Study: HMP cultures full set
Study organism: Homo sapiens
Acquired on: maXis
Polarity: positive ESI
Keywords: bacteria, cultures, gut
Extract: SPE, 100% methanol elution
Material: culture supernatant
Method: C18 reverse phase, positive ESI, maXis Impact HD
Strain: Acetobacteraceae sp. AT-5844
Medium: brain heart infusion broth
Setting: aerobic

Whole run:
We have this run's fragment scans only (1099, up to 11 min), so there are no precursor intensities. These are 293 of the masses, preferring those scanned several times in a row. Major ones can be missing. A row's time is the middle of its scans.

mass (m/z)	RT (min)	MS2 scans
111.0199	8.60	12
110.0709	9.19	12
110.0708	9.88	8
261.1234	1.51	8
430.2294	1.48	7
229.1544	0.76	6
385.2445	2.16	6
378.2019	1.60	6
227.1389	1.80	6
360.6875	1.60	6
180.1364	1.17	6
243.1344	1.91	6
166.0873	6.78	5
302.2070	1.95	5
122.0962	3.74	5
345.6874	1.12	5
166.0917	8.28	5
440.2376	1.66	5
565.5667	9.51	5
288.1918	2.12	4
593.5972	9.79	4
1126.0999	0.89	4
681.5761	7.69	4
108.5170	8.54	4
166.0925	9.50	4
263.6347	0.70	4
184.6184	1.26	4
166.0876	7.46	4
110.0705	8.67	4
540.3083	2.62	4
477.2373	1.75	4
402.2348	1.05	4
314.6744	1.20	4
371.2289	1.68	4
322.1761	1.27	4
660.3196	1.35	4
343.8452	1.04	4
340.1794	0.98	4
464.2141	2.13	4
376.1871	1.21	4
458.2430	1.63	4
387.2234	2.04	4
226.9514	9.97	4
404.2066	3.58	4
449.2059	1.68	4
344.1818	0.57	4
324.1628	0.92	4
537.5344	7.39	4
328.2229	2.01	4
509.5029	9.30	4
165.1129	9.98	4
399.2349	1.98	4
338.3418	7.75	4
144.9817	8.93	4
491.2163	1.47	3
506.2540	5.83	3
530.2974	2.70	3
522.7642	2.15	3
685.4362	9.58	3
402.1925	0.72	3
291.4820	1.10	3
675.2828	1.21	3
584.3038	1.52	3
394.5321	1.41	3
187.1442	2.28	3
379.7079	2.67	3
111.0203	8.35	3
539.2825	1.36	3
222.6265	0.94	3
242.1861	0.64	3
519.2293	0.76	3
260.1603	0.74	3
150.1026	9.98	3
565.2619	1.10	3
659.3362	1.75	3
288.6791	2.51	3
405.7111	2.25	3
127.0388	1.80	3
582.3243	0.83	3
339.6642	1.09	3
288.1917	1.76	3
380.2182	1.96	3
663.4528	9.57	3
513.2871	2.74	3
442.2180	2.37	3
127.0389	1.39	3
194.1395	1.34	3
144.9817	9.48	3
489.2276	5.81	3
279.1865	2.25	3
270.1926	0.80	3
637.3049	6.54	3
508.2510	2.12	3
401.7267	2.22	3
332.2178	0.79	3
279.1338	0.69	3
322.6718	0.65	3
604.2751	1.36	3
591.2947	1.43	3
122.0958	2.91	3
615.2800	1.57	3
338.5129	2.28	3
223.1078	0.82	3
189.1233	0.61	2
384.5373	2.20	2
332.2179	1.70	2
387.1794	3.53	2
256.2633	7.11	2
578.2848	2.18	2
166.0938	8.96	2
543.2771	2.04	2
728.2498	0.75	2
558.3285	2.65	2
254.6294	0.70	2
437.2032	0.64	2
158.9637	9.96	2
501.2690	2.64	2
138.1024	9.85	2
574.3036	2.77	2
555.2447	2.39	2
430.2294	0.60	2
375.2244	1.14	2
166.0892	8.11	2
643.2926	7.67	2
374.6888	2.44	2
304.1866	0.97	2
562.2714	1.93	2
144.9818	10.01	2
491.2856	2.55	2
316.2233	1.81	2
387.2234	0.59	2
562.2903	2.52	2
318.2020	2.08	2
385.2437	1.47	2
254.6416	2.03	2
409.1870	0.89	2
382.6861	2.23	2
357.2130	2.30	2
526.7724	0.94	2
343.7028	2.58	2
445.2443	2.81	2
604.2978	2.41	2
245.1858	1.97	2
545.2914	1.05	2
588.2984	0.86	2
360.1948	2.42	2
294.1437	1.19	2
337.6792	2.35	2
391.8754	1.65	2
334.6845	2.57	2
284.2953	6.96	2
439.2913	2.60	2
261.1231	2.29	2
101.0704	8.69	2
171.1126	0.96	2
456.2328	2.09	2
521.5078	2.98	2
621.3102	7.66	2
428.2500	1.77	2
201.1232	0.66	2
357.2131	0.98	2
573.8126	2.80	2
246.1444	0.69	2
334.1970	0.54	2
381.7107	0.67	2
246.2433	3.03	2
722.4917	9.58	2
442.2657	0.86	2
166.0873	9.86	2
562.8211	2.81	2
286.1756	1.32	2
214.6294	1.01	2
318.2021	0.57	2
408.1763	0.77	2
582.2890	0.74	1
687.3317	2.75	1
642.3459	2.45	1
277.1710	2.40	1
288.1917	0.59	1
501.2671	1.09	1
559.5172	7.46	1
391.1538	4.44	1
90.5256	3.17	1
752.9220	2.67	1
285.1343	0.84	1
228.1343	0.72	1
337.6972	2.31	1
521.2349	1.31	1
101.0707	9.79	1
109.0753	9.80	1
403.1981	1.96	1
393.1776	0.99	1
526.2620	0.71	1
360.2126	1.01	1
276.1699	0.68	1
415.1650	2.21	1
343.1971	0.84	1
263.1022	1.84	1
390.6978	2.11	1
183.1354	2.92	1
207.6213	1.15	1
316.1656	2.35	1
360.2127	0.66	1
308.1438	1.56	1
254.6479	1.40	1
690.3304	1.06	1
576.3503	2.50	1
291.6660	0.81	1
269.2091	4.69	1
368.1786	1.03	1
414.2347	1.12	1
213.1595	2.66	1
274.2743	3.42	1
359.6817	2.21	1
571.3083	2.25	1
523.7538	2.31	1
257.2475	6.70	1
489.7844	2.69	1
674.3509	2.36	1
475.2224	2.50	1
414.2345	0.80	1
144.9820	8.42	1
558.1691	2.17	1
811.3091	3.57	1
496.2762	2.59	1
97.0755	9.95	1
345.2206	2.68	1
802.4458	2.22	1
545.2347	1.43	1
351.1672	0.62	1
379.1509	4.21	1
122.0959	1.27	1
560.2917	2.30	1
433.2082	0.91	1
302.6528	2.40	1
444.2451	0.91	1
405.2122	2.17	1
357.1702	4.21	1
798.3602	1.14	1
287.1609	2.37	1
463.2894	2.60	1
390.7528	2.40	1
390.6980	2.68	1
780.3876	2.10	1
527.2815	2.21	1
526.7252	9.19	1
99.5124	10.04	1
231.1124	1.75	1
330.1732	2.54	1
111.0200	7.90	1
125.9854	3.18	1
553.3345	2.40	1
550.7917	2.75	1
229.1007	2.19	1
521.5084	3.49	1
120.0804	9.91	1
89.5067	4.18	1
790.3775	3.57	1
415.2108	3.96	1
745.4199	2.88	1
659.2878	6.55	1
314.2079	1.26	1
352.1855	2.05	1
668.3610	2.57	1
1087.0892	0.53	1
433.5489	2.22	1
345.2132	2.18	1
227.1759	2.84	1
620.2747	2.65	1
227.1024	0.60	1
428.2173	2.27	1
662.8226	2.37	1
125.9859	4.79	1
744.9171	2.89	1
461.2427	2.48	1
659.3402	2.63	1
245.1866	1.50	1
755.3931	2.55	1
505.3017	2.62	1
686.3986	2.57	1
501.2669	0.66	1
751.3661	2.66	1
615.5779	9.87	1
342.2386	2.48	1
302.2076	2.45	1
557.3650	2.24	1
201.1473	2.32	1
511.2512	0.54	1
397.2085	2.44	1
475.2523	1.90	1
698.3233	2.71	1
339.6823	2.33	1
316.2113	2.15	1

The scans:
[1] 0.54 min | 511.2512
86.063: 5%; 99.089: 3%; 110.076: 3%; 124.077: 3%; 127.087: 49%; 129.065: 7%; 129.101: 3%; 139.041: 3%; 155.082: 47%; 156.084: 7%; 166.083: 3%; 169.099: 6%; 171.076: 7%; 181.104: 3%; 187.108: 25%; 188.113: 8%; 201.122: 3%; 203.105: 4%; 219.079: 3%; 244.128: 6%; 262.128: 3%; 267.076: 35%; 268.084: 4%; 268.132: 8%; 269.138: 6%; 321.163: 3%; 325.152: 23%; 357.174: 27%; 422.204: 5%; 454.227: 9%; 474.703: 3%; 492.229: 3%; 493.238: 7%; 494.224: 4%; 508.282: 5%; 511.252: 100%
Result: [M+H]+ of C22H34N6O8; a weak lead is CC(NC(=O)C1CCCN1C(=O)CNC(=O)C1CC(O)CN1C(=O)C1CCCN1C(=O)CN)C(=O)O or something close to it. Likely class: Polypeptides.
Peak formulas, by exact mass: 511.252 C22H35N6O8+ (precursor) | 494.224 C22H32N5O8+ (NH3 lost) | 493.238 C22H33N6O7+ (H2O lost) | 454.227 C20H32N5O7+ (C2H3NO lost) | 325.152 C19H21N2O3+ | 268.132 C17H18NO2+ | 268.084 C18H10N3+ | 267.076 C15H11N2O3+ | 244.128 C10H18N3O4+ | 219.079 C16H11O+ | 203.105 C13H15O2+ | 201.122 C9H17N2O3+ | 187.108 C8H15N2O3+ | 171.076 C7H11N2O3+ | 166.083 C4H12N3O4+ | 155.082 C7H11N2O2+ | 129.101 C6H13N2O+ | 129.065 C5H9N2O2+ | 127.087 C6H11N2O+

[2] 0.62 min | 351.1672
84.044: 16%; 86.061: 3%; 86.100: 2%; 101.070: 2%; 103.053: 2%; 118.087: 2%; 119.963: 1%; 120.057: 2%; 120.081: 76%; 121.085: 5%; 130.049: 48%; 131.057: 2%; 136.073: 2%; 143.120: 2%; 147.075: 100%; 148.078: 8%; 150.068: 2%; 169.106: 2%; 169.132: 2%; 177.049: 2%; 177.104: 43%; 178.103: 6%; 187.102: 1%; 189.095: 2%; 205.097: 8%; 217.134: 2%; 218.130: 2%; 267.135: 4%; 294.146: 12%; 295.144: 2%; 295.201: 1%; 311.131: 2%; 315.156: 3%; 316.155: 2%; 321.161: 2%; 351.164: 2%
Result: Likely Gly-Phe-Gln, NCC(=O)NC(Cc1ccccc1)C(=O)NC(CCC(N)=O)C(=O)O or a close isomer (C16H22N4O5, [M+H]+). Likely class: Carboxylic acids and derivatives.
Peak formulas, by exact mass: 351.164 C16H23N4O5+ (precursor) | 267.135 C13H19N2O4+ (C3H4N2O lost) | 205.097 C11H13N2O2+ | 147.075 C5H11N2O3+ | 130.049 C5H8NO3+ | 120.081 C8H10N+ | 84.044 C4H6NO+

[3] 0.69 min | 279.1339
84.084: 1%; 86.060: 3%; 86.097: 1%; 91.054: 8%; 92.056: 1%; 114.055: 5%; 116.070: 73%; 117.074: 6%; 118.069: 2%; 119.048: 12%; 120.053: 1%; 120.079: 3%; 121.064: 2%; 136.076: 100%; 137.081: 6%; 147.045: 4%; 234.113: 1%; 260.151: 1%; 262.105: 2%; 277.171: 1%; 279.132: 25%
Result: Neutral formula C14H18N2O4 ([M+H]+); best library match tyrosyl-proline, SMILES NC(Cc1ccc(O)cc1)C(=O)N1CCCC1C(=O)O. Belongs to Organic acids and derivatives / Carboxylic acids and derivatives.
Peak formulas, by exact mass: 279.132 C14H19N2O4+ (precursor) | 262.105 C14H16NO4+ (NH3 lost) | 234.113 C13H16NO3+ (CH3NO lost) | 136.076 C8H10NO+ tyrosine immonium | 121.064 C8H9O+ | 119.048 C8H7O+ | 116.070 C5H10NO2+ | 114.055 C5H8NO2+ | 91.054 C7H7+ benzyl/tropylium | 86.097 C5H12N+

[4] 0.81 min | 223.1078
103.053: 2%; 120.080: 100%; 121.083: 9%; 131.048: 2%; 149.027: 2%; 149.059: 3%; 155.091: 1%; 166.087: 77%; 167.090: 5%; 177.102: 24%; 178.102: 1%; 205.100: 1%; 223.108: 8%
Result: Level 2: Glycyl-L-phenylalanine | C11H14N2O3 | [M+H]+ | NCC(=O)NC(Cc1ccccc1)C(=O)O. (Organic acids and derivatives > Carboxylic acids and derivatives).
Peak formulas, by exact mass: 223.108 C11H15N2O3+ (precursor) | 177.102 C10H13N2O+ (CH2O2 lost) | 166.087 C9H12NO2+ (C2H3NO lost) | 149.059 C9H9O2+ (C2H6N2O lost) | 131.048 C9H7O+ (C2H8N2O2 lost) | 120.080 C8H10N+ phenylalanine immonium | 103.053 C8H7+

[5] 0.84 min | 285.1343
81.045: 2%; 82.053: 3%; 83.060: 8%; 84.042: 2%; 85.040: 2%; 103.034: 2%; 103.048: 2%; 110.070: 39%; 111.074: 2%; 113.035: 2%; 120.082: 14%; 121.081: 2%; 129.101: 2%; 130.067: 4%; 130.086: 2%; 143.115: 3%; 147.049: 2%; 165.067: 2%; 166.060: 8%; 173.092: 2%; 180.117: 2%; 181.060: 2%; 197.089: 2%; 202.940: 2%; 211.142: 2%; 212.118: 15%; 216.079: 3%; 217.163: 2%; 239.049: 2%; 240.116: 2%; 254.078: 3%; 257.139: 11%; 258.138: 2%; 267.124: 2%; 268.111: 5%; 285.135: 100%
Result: [M+H]+ of C15H16N4O2; a weak lead is CYCLO(-HIS-PHE), O=C1NC(Cc2cnc[nH]2)C(=O)NC1Cc1ccccc1 or something close to it. Likely class: Carboxylic acids and derivatives.
Peak formulas, by exact mass: 285.135 C15H17N4O2+ (precursor) | 267.124 C15H15N4O+ (H2O lost) | 257.139 C14H17N4O+ (CO lost) | 212.118 C13H14N3+ (C2H3NO2 lost) | 166.060 C7H8N3O2+ | 130.086 C6H12NO2+ | 113.035 C4H5N2O2+ | 110.070 C5H8N3+ | 85.040 C3H5N2O+ | 83.060 C4H7N2+ | 81.045 C4H5N2+

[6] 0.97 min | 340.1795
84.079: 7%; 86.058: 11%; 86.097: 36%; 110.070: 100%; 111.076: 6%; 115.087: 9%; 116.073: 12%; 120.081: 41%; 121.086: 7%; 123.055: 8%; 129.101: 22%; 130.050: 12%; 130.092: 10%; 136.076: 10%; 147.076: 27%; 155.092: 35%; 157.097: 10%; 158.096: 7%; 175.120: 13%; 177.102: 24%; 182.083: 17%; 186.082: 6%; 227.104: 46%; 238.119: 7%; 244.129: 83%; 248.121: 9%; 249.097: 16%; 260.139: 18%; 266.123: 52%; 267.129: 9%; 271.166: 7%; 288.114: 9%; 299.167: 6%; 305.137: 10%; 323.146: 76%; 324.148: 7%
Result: [M+H]+ of C18H21N5O2; a weak lead is Alogliptin, Cn1c(=O)cc(N2CCCC(N)C2)n(Cc2ccccc2C#N)c1=O or something close to it. A better scan would help confirm this.
Peak formulas, by exact mass: 305.137 C18H17N4O+ (H2O + NH3 lost) | 260.139 C14H18N3O2+ (C4H4N2 lost) | 182.083 C12H10N2+• | 177.102 C10H13N2O+ | 175.120 C6H15N4O2+ | 158.096 C11H12N+ | 155.092 C6H11N4O+ | 136.076 C8H10NO+ | 129.101 C6H13N2O+ | 123.055 C6H7N2O+ | 120.081 C8H10N+ | 115.087 C5H11N2O+ | 110.070 C5H8N3+ | 86.097 C5H12N+
Ranked candidates for C18H21N5O2 [M+H]+: Alogliptin, Cn1c(=O)cc(N2CCCC(N)C2)n(Cc2ccccc2C#N)c1=O, p=35% | not listed, p=65%

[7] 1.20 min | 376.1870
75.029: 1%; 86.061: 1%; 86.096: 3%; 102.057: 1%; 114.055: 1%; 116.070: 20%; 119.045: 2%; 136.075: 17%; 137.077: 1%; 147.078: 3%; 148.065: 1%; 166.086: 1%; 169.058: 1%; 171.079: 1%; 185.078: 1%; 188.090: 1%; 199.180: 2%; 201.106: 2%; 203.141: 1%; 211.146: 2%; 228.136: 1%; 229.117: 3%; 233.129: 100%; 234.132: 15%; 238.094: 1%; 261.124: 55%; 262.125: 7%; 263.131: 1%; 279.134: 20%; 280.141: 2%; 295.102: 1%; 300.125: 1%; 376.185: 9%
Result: Likely Pro-Tyr-Pro, O=C(NC(Cc1ccc(O)cc1)C(=O)N1CCCC1C(=O)O)C1CCCN1 or a close isomer (C19H25N3O5, [M+H]+).
Peak formulas, by exact mass: 376.185 C19H26N3O5+ (precursor) | 279.134 C14H19N2O4+ (C5H7NO lost) | 261.124 C14H17N2O3+ | 233.129 C13H17N2O2+ | 136.075 C8H10NO+ | 116.070 C5H10NO2+

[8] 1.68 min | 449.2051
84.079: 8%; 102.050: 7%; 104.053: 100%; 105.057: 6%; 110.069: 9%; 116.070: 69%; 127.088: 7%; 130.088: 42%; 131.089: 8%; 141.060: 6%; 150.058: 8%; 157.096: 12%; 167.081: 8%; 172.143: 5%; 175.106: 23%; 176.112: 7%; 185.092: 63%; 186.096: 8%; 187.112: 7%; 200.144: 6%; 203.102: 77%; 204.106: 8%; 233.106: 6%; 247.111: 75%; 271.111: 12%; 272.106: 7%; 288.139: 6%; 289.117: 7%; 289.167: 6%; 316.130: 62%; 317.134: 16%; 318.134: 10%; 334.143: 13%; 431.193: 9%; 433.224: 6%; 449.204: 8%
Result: Likely CSCCC(NC(=O)C(NC(=O)C(N)C(C)O)C(C)O)C(=O)N1CCCC1C(=O)O or a close isomer (C18H32N4O7S, [M+H]+). Likely class: Carboxylic acids and derivatives.
Peak formulas, by exact mass: 449.204 C18H33N4O7S+ (precursor) | 431.193 C18H31N4O6S+ (H2O lost) | 334.143 C13H24N3O5S+ | 272.106 C11H18N3O3S+ | 271.111 C12H19N2O3S+ | 247.111 C10H19N2O3S+ | 203.102 C8H15N2O4+ | 200.144 C14H18N+ | 187.112 C13H15O+ | 185.092 C8H13N2O3+ | 172.143 C8H18N3O+ | 167.081 C8H11N2O2+ | 157.096 C7H13N2O2+ | 150.058 C5H12NO2S+ | 116.070 C5H10NO2+ | 104.053 C4H10NS+

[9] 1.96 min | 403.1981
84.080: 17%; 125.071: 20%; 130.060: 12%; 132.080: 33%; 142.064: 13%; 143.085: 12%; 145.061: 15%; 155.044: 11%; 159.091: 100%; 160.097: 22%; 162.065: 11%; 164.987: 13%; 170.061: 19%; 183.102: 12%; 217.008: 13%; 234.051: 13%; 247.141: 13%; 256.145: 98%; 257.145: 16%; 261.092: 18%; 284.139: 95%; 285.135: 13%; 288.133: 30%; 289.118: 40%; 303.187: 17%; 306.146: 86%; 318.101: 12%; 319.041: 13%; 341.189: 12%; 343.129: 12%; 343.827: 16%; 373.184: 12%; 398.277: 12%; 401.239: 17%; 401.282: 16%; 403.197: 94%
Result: [M+H]+ of C20H26N4O5; a weak lead is CC(O)C(NC(=O)C(Cc1c[nH]c2ccccc12)NC(=O)C1CCCN1)C(=O)O or something close to it. Likely class: Carboxylic acids and derivatives.
Peak formulas, by exact mass: 403.197 C20H27N4O5+ (precursor) | 373.184 C19H25N4O4+ (CH2O lost) | 343.129 C18H19N2O5+ (C2H8N2 lost) | 289.118 C15H17N2O4+ | 288.133 C15H18N3O3+ | 285.135 C15H17N4O2+ | 284.139 C16H18N3O2+ | 261.092 C18H13O2+ | 234.051 C10H8N3O4+ | 183.102 C10H15O3+ | 162.065 C8H8N3O+ | 159.091 C10H11N2+ | 155.044 C6H7N2O3+ | 145.061 C5H9N2O3+ | 143.085 C11H11+ | 142.064 C10H8N+ | 132.080 C9H10N+ | 130.060 C4H8N3O2+ | 125.071 C6H9N2O+ | 84.080 C5H10N+

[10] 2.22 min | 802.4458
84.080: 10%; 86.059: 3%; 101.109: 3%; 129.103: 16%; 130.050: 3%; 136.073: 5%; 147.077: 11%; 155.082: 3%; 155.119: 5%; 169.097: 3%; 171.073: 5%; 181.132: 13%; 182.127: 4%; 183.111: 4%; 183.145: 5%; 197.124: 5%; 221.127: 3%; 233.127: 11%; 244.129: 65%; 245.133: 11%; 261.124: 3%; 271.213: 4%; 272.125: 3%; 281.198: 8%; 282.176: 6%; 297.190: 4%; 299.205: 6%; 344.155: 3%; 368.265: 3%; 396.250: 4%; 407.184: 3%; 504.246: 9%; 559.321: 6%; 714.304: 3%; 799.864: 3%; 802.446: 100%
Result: [M+H]+ of C38H59N9O10; a weak lead is CC(NC(=O)C(N)CCCCN)C(=O)NC(C(=O)N1CCCC1C(=O)NC(Cc1ccc(O)cc1)C(=O)N1CCCC1C(=O)NC(CCC(N)=O)C(=O)O)C(C)C or something close to it.
Peak formulas, by exact mass: 802.446 C38H60N9O10+ (precursor) | 271.213 C13H27N4O2+ | 233.127 C13H17N2O2+ | 221.127 C12H17N2O2+ | 197.124 C5H17N4O4+ | 181.132 C8H15N5+• | 169.097 C8H13N2O2+ | 147.077 C5H11N2O3+ | 130.050 C5H8NO3+ | 129.103 C6H13N2O+ | 86.059 C4H8NO+ | 84.080 C5H10N+

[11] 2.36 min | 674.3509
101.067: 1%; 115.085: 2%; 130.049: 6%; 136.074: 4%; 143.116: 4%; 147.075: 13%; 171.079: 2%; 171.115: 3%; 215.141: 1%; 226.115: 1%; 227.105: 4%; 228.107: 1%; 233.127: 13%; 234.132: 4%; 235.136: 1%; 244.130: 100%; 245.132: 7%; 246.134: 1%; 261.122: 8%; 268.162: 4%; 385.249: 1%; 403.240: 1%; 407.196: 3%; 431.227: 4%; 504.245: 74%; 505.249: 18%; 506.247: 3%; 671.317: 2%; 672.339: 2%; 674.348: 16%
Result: [M+H]+ of C32H47N7O9; a weak lead is CC(N)C(=O)NC(C(=O)N1CCCC1C(=O)NC(Cc1ccc(O)cc1)C(=O)N1CCCC1C(=O)NC(CCC(N)=O)C(=O)O)C(C)C or something close to it.
Peak formulas, by exact mass: 674.348 C32H48N7O9+ (precursor) | 261.122 C14H17N2O3+ | 233.127 C13H17N2O2+ | 147.075 C5H11N2O3+ | 130.049 C5H8NO3+

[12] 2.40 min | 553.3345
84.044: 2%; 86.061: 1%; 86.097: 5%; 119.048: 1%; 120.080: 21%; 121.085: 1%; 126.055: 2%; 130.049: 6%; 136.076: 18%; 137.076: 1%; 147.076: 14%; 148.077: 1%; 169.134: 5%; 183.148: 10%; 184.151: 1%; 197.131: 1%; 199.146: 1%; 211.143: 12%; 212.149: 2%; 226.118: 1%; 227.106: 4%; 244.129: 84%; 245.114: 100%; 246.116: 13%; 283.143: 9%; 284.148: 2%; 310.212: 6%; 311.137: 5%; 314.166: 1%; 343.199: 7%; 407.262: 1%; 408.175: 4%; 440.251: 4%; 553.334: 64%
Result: [M+H]+ of C26H44N6O7; a weak lead is CC(C)CC(N)C(=O)N1CCCC1C(=O)NC(C(=O)N1CCCC1C(=O)NC(CCC(N)=O)C(=O)O)C(C)C or something close to it.
Peak formulas, by exact mass: 553.334 C26H45N6O7+ (precursor) | 310.212 C16H28N3O3+ | 283.143 C17H19N2O2+ | 244.129 C10H18N3O4+ | 211.143 C11H19N2O2+ | 183.148 C10H19N2O+ | 169.134 C9H17N2O+ | 147.076 C5H11N2O3+ | 136.076 C8H10NO+ | 130.049 C5H8NO3+ | 120.080 C8H10N+ | 86.097 C5H12N+

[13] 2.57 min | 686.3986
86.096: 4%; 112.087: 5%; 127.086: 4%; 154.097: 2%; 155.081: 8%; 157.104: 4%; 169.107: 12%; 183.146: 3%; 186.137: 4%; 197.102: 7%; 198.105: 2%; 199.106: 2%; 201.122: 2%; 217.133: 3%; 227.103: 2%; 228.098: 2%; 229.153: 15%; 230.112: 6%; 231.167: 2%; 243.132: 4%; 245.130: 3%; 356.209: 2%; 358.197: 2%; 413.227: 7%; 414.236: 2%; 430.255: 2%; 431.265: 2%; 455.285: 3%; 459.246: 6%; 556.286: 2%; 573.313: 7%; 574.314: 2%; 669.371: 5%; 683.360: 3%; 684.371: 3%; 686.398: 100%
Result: [M+H]+ of C33H51N9O7; a weak lead is CCC(C)C(NC(=O)C1CCCN1C(=O)C(Cc1ccccc1)NC(=O)C1CCCN1C(=O)CNC(=O)C(N)CCCNC(=N)N)C(=O)O or something close to it. Likely class: Polypeptides.
Peak formulas, by exact mass: 686.398 C33H52N9O7+ (precursor) | 669.371 C33H49N8O7+ (NH3 lost) | 556.286 C27H38N7O6+ | 217.133 C13H17N2O+ | 169.107 C7H13N4O+ | 155.081 C7H11N2O2+ | 154.097 C7H12N3O+ | 127.086 C6H11N2O+ | 112.087 C5H10N3+ | 86.096 C5H12N+
Ranked candidates for C33H51N9O7 [M+H]+: CCC(C)C(NC(=O)C1CCCN1C(=O)C(Cc1ccccc1)NC(=O)C1CCCN1C(=O)CNC(=O)C(N)CCCNC(=N)N)C(=O)O, p=36% | not listed, p=64%

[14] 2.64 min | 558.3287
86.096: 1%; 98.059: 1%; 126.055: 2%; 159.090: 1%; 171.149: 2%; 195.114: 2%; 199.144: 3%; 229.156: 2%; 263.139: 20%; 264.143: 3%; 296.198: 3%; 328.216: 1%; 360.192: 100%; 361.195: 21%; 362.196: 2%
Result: Likely CC(C)C(N)C(=O)NC(C(=O)N1CCCC1C(=O)N1CCCC1C(=O)NC(Cc1ccccc1)C(=O)O)C(C)C or a close isomer (C29H43N5O6, [M+H]+). Likely class: Polypeptides.
Peak formulas, by exact mass: 360.192 C19H26N3O4+ | 263.139 C14H19N2O3+

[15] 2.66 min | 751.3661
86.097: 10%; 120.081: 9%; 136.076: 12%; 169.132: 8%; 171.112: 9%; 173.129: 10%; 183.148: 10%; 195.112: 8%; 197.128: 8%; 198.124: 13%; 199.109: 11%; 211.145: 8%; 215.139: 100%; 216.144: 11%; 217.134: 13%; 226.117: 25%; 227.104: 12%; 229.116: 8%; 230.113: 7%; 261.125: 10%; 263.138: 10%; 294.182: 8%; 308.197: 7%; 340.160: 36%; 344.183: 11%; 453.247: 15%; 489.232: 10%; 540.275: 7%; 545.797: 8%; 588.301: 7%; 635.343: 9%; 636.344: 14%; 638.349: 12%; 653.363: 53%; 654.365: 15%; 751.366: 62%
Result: Likely CC(C)C(NC(=O)C1CCCN1C(=O)C(N)Cc1ccc(O)cc1)C(=O)NC(CCC(=O)O)C(=O)N1CCCC1C(=O)NC(Cc1ccccc1)C(=O)O or a close isomer (C38H50N6O10, [M+H]+). Likely class: Carboxylic acids and derivatives. A better scan would help confirm this.
Peak formulas, by exact mass: 751.366 C38H51N6O10+ (precursor) | 653.363 C34H49N6O7+ (C4H2O3 lost) | 638.349 C34H48N5O7+ | 308.197 C16H26N3O3+ | 263.138 C14H19N2O3+ | 230.113 C9H16N3O4+ | 227.104 C11H11N6+ | 217.134 C13H17N2O+ | 215.139 C10H19N2O3+ | 211.145 C11H19N2O2+ | 199.109 C12H13N3+• | 198.124 C9H16N3O2+ | 197.128 C10H17N2O2+ | 195.112 C10H15N2O2+ | 183.148 C10H19N2O+ | 173.129 C8H17N2O2+ | 171.112 C8H15N2O2+ | 169.132 C9H17N2O+ | 136.076 C8H10NO+ | 120.081 C8H10N+ | 86.097 C5H12N+

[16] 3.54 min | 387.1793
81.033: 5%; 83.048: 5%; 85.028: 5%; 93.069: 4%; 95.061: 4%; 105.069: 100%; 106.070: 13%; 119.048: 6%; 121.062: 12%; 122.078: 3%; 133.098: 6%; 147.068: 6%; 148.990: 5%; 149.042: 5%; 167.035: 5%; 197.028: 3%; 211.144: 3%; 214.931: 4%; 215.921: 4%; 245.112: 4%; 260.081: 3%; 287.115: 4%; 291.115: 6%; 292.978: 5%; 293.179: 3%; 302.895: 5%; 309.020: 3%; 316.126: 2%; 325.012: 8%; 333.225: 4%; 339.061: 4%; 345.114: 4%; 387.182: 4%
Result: [M+H]+ of C22H26O6, probably Cc1ccc(C2OC3COC(c4ccc(C)cc4)OC3C(C(O)CO)O2)cc1.
Peak formulas, by exact mass: 387.182 C22H27O6+ (precursor) | 167.035 C8H7O4+ | 119.048 C8H7O+ | 105.069 C8H9+ | 85.028 C4H5O2+ | 83.048 C5H7O+ | 81.033 C5H5O+
Ranked candidates for C22H26O6 [M+H]+: Cc1ccc(C2OC3COC(c4ccc(C)cc4)OC3C(C(O)CO)O2)cc1, p=71% | not listed, p=29%

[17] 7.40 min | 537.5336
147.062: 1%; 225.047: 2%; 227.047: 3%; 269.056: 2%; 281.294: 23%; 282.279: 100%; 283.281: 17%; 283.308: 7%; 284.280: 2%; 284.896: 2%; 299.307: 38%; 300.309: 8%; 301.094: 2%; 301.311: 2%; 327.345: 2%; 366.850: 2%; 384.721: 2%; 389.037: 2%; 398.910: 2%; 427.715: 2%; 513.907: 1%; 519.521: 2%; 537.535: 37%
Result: [M+H]+ of C34H68N2O2; a weak lead is N-[2-(hexadecanoylamino)ethyl]hexadecanamide, CCCCCCCCCCCCCCCC(=O)NCCNC(=O)CCCCCCCCCCCCCCC or something close to it. Likely class: Fatty Acyls.
Peak formulas, by exact mass: 537.535 C34H69N2O2+ (precursor) | 299.307 C18H39N2O+ | 283.308 C18H39N2+ | 282.279 C18H36NO+ | 281.294 C18H37N2+

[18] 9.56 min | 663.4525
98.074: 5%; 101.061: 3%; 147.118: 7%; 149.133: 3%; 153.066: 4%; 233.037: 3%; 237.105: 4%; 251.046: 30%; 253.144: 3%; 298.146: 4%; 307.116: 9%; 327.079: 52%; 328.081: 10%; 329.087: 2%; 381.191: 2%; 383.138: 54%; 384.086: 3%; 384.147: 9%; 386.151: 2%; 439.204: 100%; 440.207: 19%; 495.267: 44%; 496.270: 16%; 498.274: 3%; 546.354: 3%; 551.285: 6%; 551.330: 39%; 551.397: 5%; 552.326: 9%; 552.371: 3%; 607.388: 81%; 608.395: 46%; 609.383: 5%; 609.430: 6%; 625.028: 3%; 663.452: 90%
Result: Tentative: Tris(2,4-di-tert-butylphenyl)phosphate (C42H63O4P, [M+H]+), CC(C)(C)c1ccc(OP(=O)(Oc2ccc(C(C)(C)C)cc2C(C)(C)C)Oc2ccc(C(C)(C)C)cc2C(C)(C)C)c(C(C)(C)C)c1, or a close isomer. Compound class: Organic acids and derivatives > Organic phosphoric acids and derivatives.
Peak formulas, by exact mass: 663.452 C42H64O4P+ (precursor) | 608.395 C38H57O4P+• | 607.388 C38H56O4P+ (C4H8 lost) | 551.330 C34H48O4P+ | 495.267 C30H40O4P+ | 439.204 C26H32O4P+ | 383.138 C22H24O4P+

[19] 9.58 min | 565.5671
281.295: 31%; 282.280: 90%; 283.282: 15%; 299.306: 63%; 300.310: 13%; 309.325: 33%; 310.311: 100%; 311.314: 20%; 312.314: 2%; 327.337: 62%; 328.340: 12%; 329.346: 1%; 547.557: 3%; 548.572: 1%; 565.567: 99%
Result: Likely N-[2-(hexadecanoylamino)ethyl]octadecanamide, CCCCCCCCCCCCCCCCCC(=O)NCCNC(=O)CCCCCCCCCCCCCCC or a close isomer (C36H72N2O2, [M+H]+). Likely class: Fatty Acyls.
Peak formulas, by exact mass: 565.567 C36H73N2O2+ (precursor) | 327.337 C20H43N2O+ | 310.311 C20H40NO+ | 309.325 C20H41N2+ | 299.306 C18H39N2O+ | 282.280 C18H36NO+ | 281.295 C18H37N2+

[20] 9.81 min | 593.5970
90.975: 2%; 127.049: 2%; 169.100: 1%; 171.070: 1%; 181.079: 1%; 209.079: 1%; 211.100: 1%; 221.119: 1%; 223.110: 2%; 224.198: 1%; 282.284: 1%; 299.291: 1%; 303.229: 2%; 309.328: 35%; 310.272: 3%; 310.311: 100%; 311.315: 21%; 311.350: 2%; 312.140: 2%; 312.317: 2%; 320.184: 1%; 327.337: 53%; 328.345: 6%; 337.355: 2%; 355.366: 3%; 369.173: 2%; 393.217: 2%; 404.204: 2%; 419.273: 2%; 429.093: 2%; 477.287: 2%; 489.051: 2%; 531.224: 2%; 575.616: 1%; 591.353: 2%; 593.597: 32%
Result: Likely CCCCCCCCCCCCCCCCCC(=O)NCCNC(=O)CCCCCCCCCCCCCCCCC or a close isomer (C38H76N2O2, [M+H]+). Likely class: Fatty Acyls.
Peak formulas, by exact mass: 593.597 C38H77N2O2+ (precursor) | 327.337 C20H43N2O+ | 310.311 C20H40NO+

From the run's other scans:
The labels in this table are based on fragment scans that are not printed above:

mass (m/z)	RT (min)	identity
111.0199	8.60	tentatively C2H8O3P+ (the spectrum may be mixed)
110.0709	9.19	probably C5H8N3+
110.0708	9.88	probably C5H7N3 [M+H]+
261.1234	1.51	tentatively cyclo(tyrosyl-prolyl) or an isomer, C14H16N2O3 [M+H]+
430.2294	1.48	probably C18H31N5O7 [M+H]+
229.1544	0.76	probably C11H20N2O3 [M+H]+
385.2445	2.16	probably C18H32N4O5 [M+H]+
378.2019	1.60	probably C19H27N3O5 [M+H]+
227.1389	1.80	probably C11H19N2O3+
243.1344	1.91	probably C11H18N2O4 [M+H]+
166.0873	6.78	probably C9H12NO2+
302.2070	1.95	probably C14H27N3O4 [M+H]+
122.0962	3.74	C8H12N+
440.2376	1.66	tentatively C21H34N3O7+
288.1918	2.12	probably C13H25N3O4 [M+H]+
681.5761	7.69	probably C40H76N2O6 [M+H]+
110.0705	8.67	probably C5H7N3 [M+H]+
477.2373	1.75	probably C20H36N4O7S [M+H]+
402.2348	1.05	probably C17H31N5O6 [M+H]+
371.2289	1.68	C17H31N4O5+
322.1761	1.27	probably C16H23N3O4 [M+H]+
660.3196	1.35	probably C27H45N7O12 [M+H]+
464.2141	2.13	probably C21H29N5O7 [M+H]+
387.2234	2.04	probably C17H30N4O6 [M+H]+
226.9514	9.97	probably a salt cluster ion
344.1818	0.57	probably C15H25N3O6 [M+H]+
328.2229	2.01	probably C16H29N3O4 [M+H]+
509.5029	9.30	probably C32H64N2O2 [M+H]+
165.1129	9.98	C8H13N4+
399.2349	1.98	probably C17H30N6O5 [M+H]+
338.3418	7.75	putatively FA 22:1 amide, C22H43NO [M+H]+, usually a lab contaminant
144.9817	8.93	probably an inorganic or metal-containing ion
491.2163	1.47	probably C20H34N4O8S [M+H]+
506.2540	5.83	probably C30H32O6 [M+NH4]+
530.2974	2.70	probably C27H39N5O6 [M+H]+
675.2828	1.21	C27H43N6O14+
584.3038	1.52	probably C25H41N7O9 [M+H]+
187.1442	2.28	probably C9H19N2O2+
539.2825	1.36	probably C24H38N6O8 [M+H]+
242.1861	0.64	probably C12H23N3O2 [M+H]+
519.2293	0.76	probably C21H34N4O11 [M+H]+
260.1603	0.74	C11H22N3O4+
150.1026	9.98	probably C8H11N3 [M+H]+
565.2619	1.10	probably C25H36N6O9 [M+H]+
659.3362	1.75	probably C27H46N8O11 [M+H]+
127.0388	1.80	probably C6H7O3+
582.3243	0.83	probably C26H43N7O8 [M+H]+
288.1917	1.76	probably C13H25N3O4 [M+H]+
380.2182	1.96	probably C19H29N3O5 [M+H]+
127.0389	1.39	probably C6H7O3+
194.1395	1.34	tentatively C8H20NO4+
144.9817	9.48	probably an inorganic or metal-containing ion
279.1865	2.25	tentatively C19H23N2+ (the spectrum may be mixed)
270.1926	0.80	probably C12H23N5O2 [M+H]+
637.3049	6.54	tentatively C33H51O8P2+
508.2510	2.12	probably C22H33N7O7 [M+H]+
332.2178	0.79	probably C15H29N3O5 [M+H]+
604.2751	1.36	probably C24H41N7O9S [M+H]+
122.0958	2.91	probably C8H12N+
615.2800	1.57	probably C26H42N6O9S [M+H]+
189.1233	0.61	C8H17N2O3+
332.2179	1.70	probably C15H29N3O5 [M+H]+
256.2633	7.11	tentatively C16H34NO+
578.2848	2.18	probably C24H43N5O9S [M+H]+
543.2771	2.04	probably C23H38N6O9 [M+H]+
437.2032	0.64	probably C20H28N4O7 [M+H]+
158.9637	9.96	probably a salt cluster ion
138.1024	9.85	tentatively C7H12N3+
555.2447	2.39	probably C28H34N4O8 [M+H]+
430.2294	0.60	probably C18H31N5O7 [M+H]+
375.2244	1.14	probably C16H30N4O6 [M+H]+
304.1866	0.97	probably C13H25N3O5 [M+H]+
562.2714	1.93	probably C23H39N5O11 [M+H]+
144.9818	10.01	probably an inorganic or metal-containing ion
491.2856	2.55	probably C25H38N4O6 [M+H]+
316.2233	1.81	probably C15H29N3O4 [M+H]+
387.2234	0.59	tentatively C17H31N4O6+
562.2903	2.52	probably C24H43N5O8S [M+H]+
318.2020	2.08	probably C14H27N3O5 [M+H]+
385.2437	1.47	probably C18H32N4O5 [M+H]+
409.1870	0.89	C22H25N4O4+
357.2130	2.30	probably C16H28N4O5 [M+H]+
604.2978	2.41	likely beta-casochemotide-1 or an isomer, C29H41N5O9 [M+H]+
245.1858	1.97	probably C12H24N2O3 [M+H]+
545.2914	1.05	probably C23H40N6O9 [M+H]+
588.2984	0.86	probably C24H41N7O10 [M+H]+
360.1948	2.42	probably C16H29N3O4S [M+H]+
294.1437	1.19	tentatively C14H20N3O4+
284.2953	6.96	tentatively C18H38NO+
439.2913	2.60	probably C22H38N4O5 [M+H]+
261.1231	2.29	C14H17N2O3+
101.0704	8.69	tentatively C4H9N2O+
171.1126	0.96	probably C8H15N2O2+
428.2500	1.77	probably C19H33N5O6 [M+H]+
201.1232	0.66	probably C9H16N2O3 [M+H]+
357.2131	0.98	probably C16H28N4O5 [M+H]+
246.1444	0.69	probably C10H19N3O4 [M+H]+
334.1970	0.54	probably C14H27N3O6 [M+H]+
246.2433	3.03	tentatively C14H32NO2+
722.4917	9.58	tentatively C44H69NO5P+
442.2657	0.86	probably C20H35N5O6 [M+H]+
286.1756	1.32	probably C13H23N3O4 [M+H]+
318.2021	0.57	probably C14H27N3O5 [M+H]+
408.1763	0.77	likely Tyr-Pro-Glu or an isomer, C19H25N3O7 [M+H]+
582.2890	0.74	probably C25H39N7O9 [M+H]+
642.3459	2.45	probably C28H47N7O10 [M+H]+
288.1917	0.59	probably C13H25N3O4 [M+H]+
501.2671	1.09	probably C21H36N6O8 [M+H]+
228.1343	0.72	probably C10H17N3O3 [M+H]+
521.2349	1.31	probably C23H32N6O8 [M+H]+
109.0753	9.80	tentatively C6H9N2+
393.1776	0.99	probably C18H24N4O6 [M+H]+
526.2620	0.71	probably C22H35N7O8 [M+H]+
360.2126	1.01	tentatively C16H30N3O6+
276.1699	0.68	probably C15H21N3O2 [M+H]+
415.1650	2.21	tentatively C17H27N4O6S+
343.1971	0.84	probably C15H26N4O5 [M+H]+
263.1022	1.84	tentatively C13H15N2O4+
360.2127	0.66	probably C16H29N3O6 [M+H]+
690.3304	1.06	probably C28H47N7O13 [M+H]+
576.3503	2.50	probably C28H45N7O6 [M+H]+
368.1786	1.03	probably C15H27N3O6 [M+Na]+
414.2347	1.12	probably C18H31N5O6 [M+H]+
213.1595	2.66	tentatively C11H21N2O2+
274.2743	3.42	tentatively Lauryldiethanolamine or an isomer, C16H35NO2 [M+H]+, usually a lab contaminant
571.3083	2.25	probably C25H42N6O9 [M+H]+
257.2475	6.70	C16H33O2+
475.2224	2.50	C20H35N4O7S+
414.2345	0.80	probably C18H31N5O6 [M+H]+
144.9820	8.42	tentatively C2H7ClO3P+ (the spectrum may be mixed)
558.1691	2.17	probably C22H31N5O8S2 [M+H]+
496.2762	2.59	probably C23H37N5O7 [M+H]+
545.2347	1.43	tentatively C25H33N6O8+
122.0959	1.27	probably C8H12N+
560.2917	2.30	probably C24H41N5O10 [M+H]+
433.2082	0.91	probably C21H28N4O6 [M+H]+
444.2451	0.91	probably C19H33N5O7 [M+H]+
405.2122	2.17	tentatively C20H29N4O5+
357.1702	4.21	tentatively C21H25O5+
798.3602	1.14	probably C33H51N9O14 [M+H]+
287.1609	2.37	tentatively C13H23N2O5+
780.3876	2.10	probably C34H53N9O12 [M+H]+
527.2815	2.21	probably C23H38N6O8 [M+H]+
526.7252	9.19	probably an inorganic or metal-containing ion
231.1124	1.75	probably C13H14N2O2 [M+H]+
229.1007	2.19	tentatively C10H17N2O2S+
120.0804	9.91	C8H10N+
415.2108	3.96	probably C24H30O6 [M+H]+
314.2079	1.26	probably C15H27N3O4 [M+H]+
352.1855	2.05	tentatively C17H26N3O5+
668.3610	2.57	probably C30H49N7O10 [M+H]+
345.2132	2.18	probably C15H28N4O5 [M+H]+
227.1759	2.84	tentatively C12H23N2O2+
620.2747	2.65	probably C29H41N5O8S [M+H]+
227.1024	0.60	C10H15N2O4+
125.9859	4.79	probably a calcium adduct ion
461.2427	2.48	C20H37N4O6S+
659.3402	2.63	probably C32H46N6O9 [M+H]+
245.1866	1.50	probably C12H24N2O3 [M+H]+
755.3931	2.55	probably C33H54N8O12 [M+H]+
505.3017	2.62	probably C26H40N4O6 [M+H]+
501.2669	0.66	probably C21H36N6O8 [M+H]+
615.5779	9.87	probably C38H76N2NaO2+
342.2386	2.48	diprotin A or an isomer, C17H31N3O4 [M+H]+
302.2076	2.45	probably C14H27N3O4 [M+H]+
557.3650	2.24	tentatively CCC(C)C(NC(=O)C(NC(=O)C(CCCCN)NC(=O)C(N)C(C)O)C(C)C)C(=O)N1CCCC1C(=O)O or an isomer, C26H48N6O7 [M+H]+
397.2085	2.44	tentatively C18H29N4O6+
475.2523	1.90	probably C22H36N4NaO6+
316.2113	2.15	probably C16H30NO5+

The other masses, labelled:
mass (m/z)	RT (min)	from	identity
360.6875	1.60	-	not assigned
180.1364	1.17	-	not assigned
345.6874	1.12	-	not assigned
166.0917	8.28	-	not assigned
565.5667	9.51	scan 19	likely N-[2-(hexadecanoylamino)ethyl]octadecanamide or an isomer, C36H72N2O2 [M+H]+, usually a lab contaminant
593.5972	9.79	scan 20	likely CCCCCCCCCCCCCCCCCC(=O)NCCNC(=O)CCCCCCCCCCCCCCCCC or an isomer, C38H76N2O2 [M+H]+, usually a lab contaminant
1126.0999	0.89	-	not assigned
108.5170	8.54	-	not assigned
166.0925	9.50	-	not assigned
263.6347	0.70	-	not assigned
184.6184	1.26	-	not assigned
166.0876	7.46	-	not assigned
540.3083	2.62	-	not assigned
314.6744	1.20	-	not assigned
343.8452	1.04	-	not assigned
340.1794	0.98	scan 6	tentatively Alogliptin or an isomer, C18H21N5O2 [M+H]+
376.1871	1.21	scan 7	likely Pro-Tyr-Pro or an isomer, C19H25N3O5 [M+H]+
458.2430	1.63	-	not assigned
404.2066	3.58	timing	probably [M+NH4]+ of the molecule that gives 387.1794 (C22H26O6)
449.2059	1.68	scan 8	likely CSCCC(NC(=O)C(NC(=O)C(N)C(C)O)C(C)O)C(=O)N1CCCC1C(=O)O or an isomer, C18H32N4O7S [M+H]+
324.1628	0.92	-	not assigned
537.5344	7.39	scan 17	tentatively N-[2-(hexadecanoylamino)ethyl]hexadecanamide or an isomer, C34H68N2O2 [M+H]+, usually a lab contaminant
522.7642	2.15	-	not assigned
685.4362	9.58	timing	probably [M+Na]+ of the molecule that gives 663.4528 (tentatively Tris(2,4-di-tert-butylphenyl)phosphate or an isomer), usually a lab contaminant
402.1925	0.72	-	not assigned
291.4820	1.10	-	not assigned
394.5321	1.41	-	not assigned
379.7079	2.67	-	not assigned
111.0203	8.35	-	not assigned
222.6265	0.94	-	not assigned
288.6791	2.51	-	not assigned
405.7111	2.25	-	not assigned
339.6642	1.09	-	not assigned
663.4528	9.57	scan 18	tentatively Tris(2,4-di-tert-butylphenyl)phosphate or an isomer, C42H63O4P [M+H]+, usually a lab contaminant
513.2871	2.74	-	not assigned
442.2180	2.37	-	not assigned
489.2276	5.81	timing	probably [M+H]+ of the molecule that gives 506.2540 (C30H32O6)
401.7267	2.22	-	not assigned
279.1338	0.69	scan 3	putatively tyrosyl-proline, C14H18N2O4 [M+H]+
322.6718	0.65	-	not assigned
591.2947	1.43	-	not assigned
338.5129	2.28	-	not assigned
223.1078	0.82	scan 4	putatively Glycyl-L-phenylalanine, C11H14N2O3 [M+H]+
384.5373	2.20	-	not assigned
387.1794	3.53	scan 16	likely Cc1ccc(C2OC3COC(c4ccc(C)cc4)OC3C(C(O)CO)O2)cc1, C22H26O6 [M+H]+
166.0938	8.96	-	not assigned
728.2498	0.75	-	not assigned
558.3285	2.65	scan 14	likely CC(C)C(N)C(=O)NC(C(=O)N1CCCC1C(=O)N1CCCC1C(=O)NC(Cc1ccccc1)C(=O)O)C(C)C or an isomer, C29H43N5O6 [M+H]+
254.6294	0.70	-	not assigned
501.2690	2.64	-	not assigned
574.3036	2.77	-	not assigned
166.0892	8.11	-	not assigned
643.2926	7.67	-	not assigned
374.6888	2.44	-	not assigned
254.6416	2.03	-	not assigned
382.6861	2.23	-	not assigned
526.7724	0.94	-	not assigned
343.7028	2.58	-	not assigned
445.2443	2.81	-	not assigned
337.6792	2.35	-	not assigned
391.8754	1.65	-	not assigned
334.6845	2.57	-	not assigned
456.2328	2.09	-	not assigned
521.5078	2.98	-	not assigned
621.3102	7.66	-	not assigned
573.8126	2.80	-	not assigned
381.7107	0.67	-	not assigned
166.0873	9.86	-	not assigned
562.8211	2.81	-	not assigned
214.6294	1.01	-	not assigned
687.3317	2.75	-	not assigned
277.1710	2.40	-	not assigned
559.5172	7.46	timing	probably [M+Na]+ of the molecule that gives 537.5344 (tentatively N-[2-(hexadecanoylamino)ethyl]hexadecanamide or an isomer), usually a lab contaminant
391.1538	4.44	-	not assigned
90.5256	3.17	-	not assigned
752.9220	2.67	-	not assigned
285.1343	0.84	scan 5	tentatively CYCLO(-HIS-PHE) or an isomer, C15H16N4O2 [M+H]+
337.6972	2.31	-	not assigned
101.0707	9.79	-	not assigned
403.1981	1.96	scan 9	tentatively CC(O)C(NC(=O)C(Cc1c[nH]c2ccccc12)NC(=O)C1CCCN1)C(=O)O or an isomer, C20H26N4O5 [M+H]+
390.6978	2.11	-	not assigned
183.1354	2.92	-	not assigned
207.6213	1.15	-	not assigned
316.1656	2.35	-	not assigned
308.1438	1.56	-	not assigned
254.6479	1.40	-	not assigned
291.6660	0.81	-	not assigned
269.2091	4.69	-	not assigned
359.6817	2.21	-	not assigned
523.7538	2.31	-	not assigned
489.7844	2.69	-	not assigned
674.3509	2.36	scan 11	tentatively CC(N)C(=O)NC(C(=O)N1CCCC1C(=O)NC(Cc1ccc(O)cc1)C(=O)N1CCCC1C(=O)NC(CCC(N)=O)C(=O)O)C(C)C or an isomer, C32H47N7O9 [M+H]+
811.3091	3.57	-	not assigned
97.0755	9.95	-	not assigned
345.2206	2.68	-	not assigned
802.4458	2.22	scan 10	tentatively CC(NC(=O)C(N)CCCCN)C(=O)NC(C(=O)N1CCCC1C(=O)NC(Cc1ccc(O)cc1)C(=O)N1CCCC1C(=O)NC(CCC(N)=O)C(=O)O)C(C)C or an isomer, C38H59N9O10 [M+H]+
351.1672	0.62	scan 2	likely Gly-Phe-Gln or an isomer, C16H22N4O5 [M+H]+
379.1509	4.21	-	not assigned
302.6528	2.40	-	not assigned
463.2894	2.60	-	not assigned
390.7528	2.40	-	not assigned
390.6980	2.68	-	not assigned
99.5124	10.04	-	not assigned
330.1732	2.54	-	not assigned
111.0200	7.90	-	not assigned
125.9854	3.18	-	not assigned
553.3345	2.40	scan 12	tentatively CC(C)CC(N)C(=O)N1CCCC1C(=O)NC(C(=O)N1CCCC1C(=O)NC(CCC(N)=O)C(=O)O)C(C)C or an isomer, C26H44N6O7 [M+H]+
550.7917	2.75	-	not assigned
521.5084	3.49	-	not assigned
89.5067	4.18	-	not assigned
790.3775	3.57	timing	probably [2M+NH4]+ of the molecule that gives 387.1794 (C22H26O6)
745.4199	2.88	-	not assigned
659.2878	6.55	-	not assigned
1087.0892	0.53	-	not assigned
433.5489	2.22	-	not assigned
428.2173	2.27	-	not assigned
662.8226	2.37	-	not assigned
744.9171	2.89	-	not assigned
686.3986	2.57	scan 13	tentatively CCC(C)C(NC(=O)C1CCCN1C(=O)C(Cc1ccccc1)NC(=O)C1CCCN1C(=O)CNC(=O)C(N)CCCNC(=N)N)C(=O)O or an isomer, C33H51N9O7 [M+H]+
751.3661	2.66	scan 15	likely CC(C)C(NC(=O)C1CCCN1C(=O)C(N)Cc1ccc(O)cc1)C(=O)NC(CCC(=O)O)C(=O)N1CCCC1C(=O)NC(Cc1ccccc1)C(=O)O or an isomer, C38H50N6O10 [M+H]+
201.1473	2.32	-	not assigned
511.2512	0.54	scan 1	tentatively CC(NC(=O)C1CCCN1C(=O)CNC(=O)C1CC(O)CN1C(=O)C1CCCN1C(=O)CN)C(=O)O or an isomer, C22H34N6O8 [M+H]+
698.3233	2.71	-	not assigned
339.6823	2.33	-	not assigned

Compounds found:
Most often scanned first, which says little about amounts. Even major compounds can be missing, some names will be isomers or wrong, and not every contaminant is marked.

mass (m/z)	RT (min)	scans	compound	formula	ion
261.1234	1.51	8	tentatively cyclo(tyrosyl-prolyl) or an isomer	C14H16N2O3	[M+H]+
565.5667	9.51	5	likely N-[2-(hexadecanoylamino)ethyl]octadecanamide or an isomer, usually a lab contaminant	C36H72N2O2	[M+H]+
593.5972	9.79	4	likely CCCCCCCCCCCCCCCCCC(=O)NCCNC(=O)CCCCCCCCCCCCCCCCC or an isomer, usually a lab contaminant	C38H76N2O2	[M+H]+
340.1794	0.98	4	tentatively Alogliptin or an isomer	C18H21N5O2	[M+H]+
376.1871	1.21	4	likely Pro-Tyr-Pro or an isomer	C19H25N3O5	[M+H]+
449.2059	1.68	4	likely CSCCC(NC(=O)C(NC(=O)C(N)C(C)O)C(C)O)C(=O)N1CCCC1C(=O)O or an isomer	C18H32N4O7S	[M+H]+
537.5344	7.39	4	tentatively N-[2-(hexadecanoylamino)ethyl]hexadecanamide or an isomer, usually a lab contaminant	C34H68N2O2	[M+H]+
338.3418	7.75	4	putatively FA 22:1 amide, usually a lab contaminant	C22H43NO	[M+H]+
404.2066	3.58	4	likely Cc1ccc(C2OC3COC(c4ccc(C)cc4)OC3C(C(O)CO)O2)cc1	C22H26O6	probably [M+NH4]+
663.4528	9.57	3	tentatively Tris(2,4-di-tert-butylphenyl)phosphate or an isomer, usually a lab contaminant	C42H63O4P	[M+H]+
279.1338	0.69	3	putatively tyrosyl-proline	C14H18N2O4	[M+H]+
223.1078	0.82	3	putatively Glycyl-L-phenylalanine	C11H14N2O3	[M+H]+
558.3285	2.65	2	likely CC(C)C(N)C(=O)NC(C(=O)N1CCCC1C(=O)N1CCCC1C(=O)NC(Cc1ccccc1)C(=O)O)C(C)C or an isomer	C29H43N5O6	[M+H]+
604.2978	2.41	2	likely beta-casochemotide-1 or an isomer	C29H41N5O9	[M+H]+
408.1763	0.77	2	likely Tyr-Pro-Glu or an isomer	C19H25N3O7	[M+H]+
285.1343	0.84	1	tentatively CYCLO(-HIS-PHE) or an isomer	C15H16N4O2	[M+H]+
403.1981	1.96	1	tentatively CC(O)C(NC(=O)C(Cc1c[nH]c2ccccc12)NC(=O)C1CCCN1)C(=O)O or an isomer	C20H26N4O5	[M+H]+
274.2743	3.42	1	tentatively Lauryldiethanolamine or an isomer, usually a lab contaminant	C16H35NO2	[M+H]+
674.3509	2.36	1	tentatively CC(N)C(=O)NC(C(=O)N1CCCC1C(=O)NC(Cc1ccc(O)cc1)C(=O)N1CCCC1C(=O)NC(CCC(N)=O)C(=O)O)C(C)C or an isomer	C32H47N7O9	[M+H]+
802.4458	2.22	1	tentatively CC(NC(=O)C(N)CCCCN)C(=O)NC(C(=O)N1CCCC1C(=O)NC(Cc1ccc(O)cc1)C(=O)N1CCCC1C(=O)NC(CCC(N)=O)C(=O)O)C(C)C or an isomer	C38H59N9O10	[M+H]+
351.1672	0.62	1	likely Gly-Phe-Gln or an isomer	C16H22N4O5	[M+H]+
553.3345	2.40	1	tentatively CC(C)CC(N)C(=O)N1CCCC1C(=O)NC(C(=O)N1CCCC1C(=O)NC(CCC(N)=O)C(=O)O)C(C)C or an isomer	C26H44N6O7	[M+H]+
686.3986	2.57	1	tentatively CCC(C)C(NC(=O)C1CCCN1C(=O)C(Cc1ccccc1)NC(=O)C1CCCN1C(=O)CNC(=O)C(N)CCCNC(=N)N)C(=O)O or an isomer	C33H51N9O7	[M+H]+
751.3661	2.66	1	likely CC(C)C(NC(=O)C1CCCN1C(=O)C(N)Cc1ccc(O)cc1)C(=O)NC(CCC(=O)O)C(=O)N1CCCC1C(=O)NC(Cc1ccccc1)C(=O)O or an isomer	C38H50N6O10	[M+H]+
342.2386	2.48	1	diprotin A or an isomer	C17H31N3O4	[M+H]+
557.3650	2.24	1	tentatively CCC(C)C(NC(=O)C(NC(=O)C(CCCCN)NC(=O)C(N)C(C)O)C(C)C)C(=O)N1CCCC1C(=O)O or an isomer	C26H48N6O7	[M+H]+
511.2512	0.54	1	tentatively CC(NC(=O)C1CCCN1C(=O)CNC(=O)C1CC(O)CN1C(=O)C1CCCN1C(=O)CN)C(=O)O or an isomer	C22H34N6O8	[M+H]+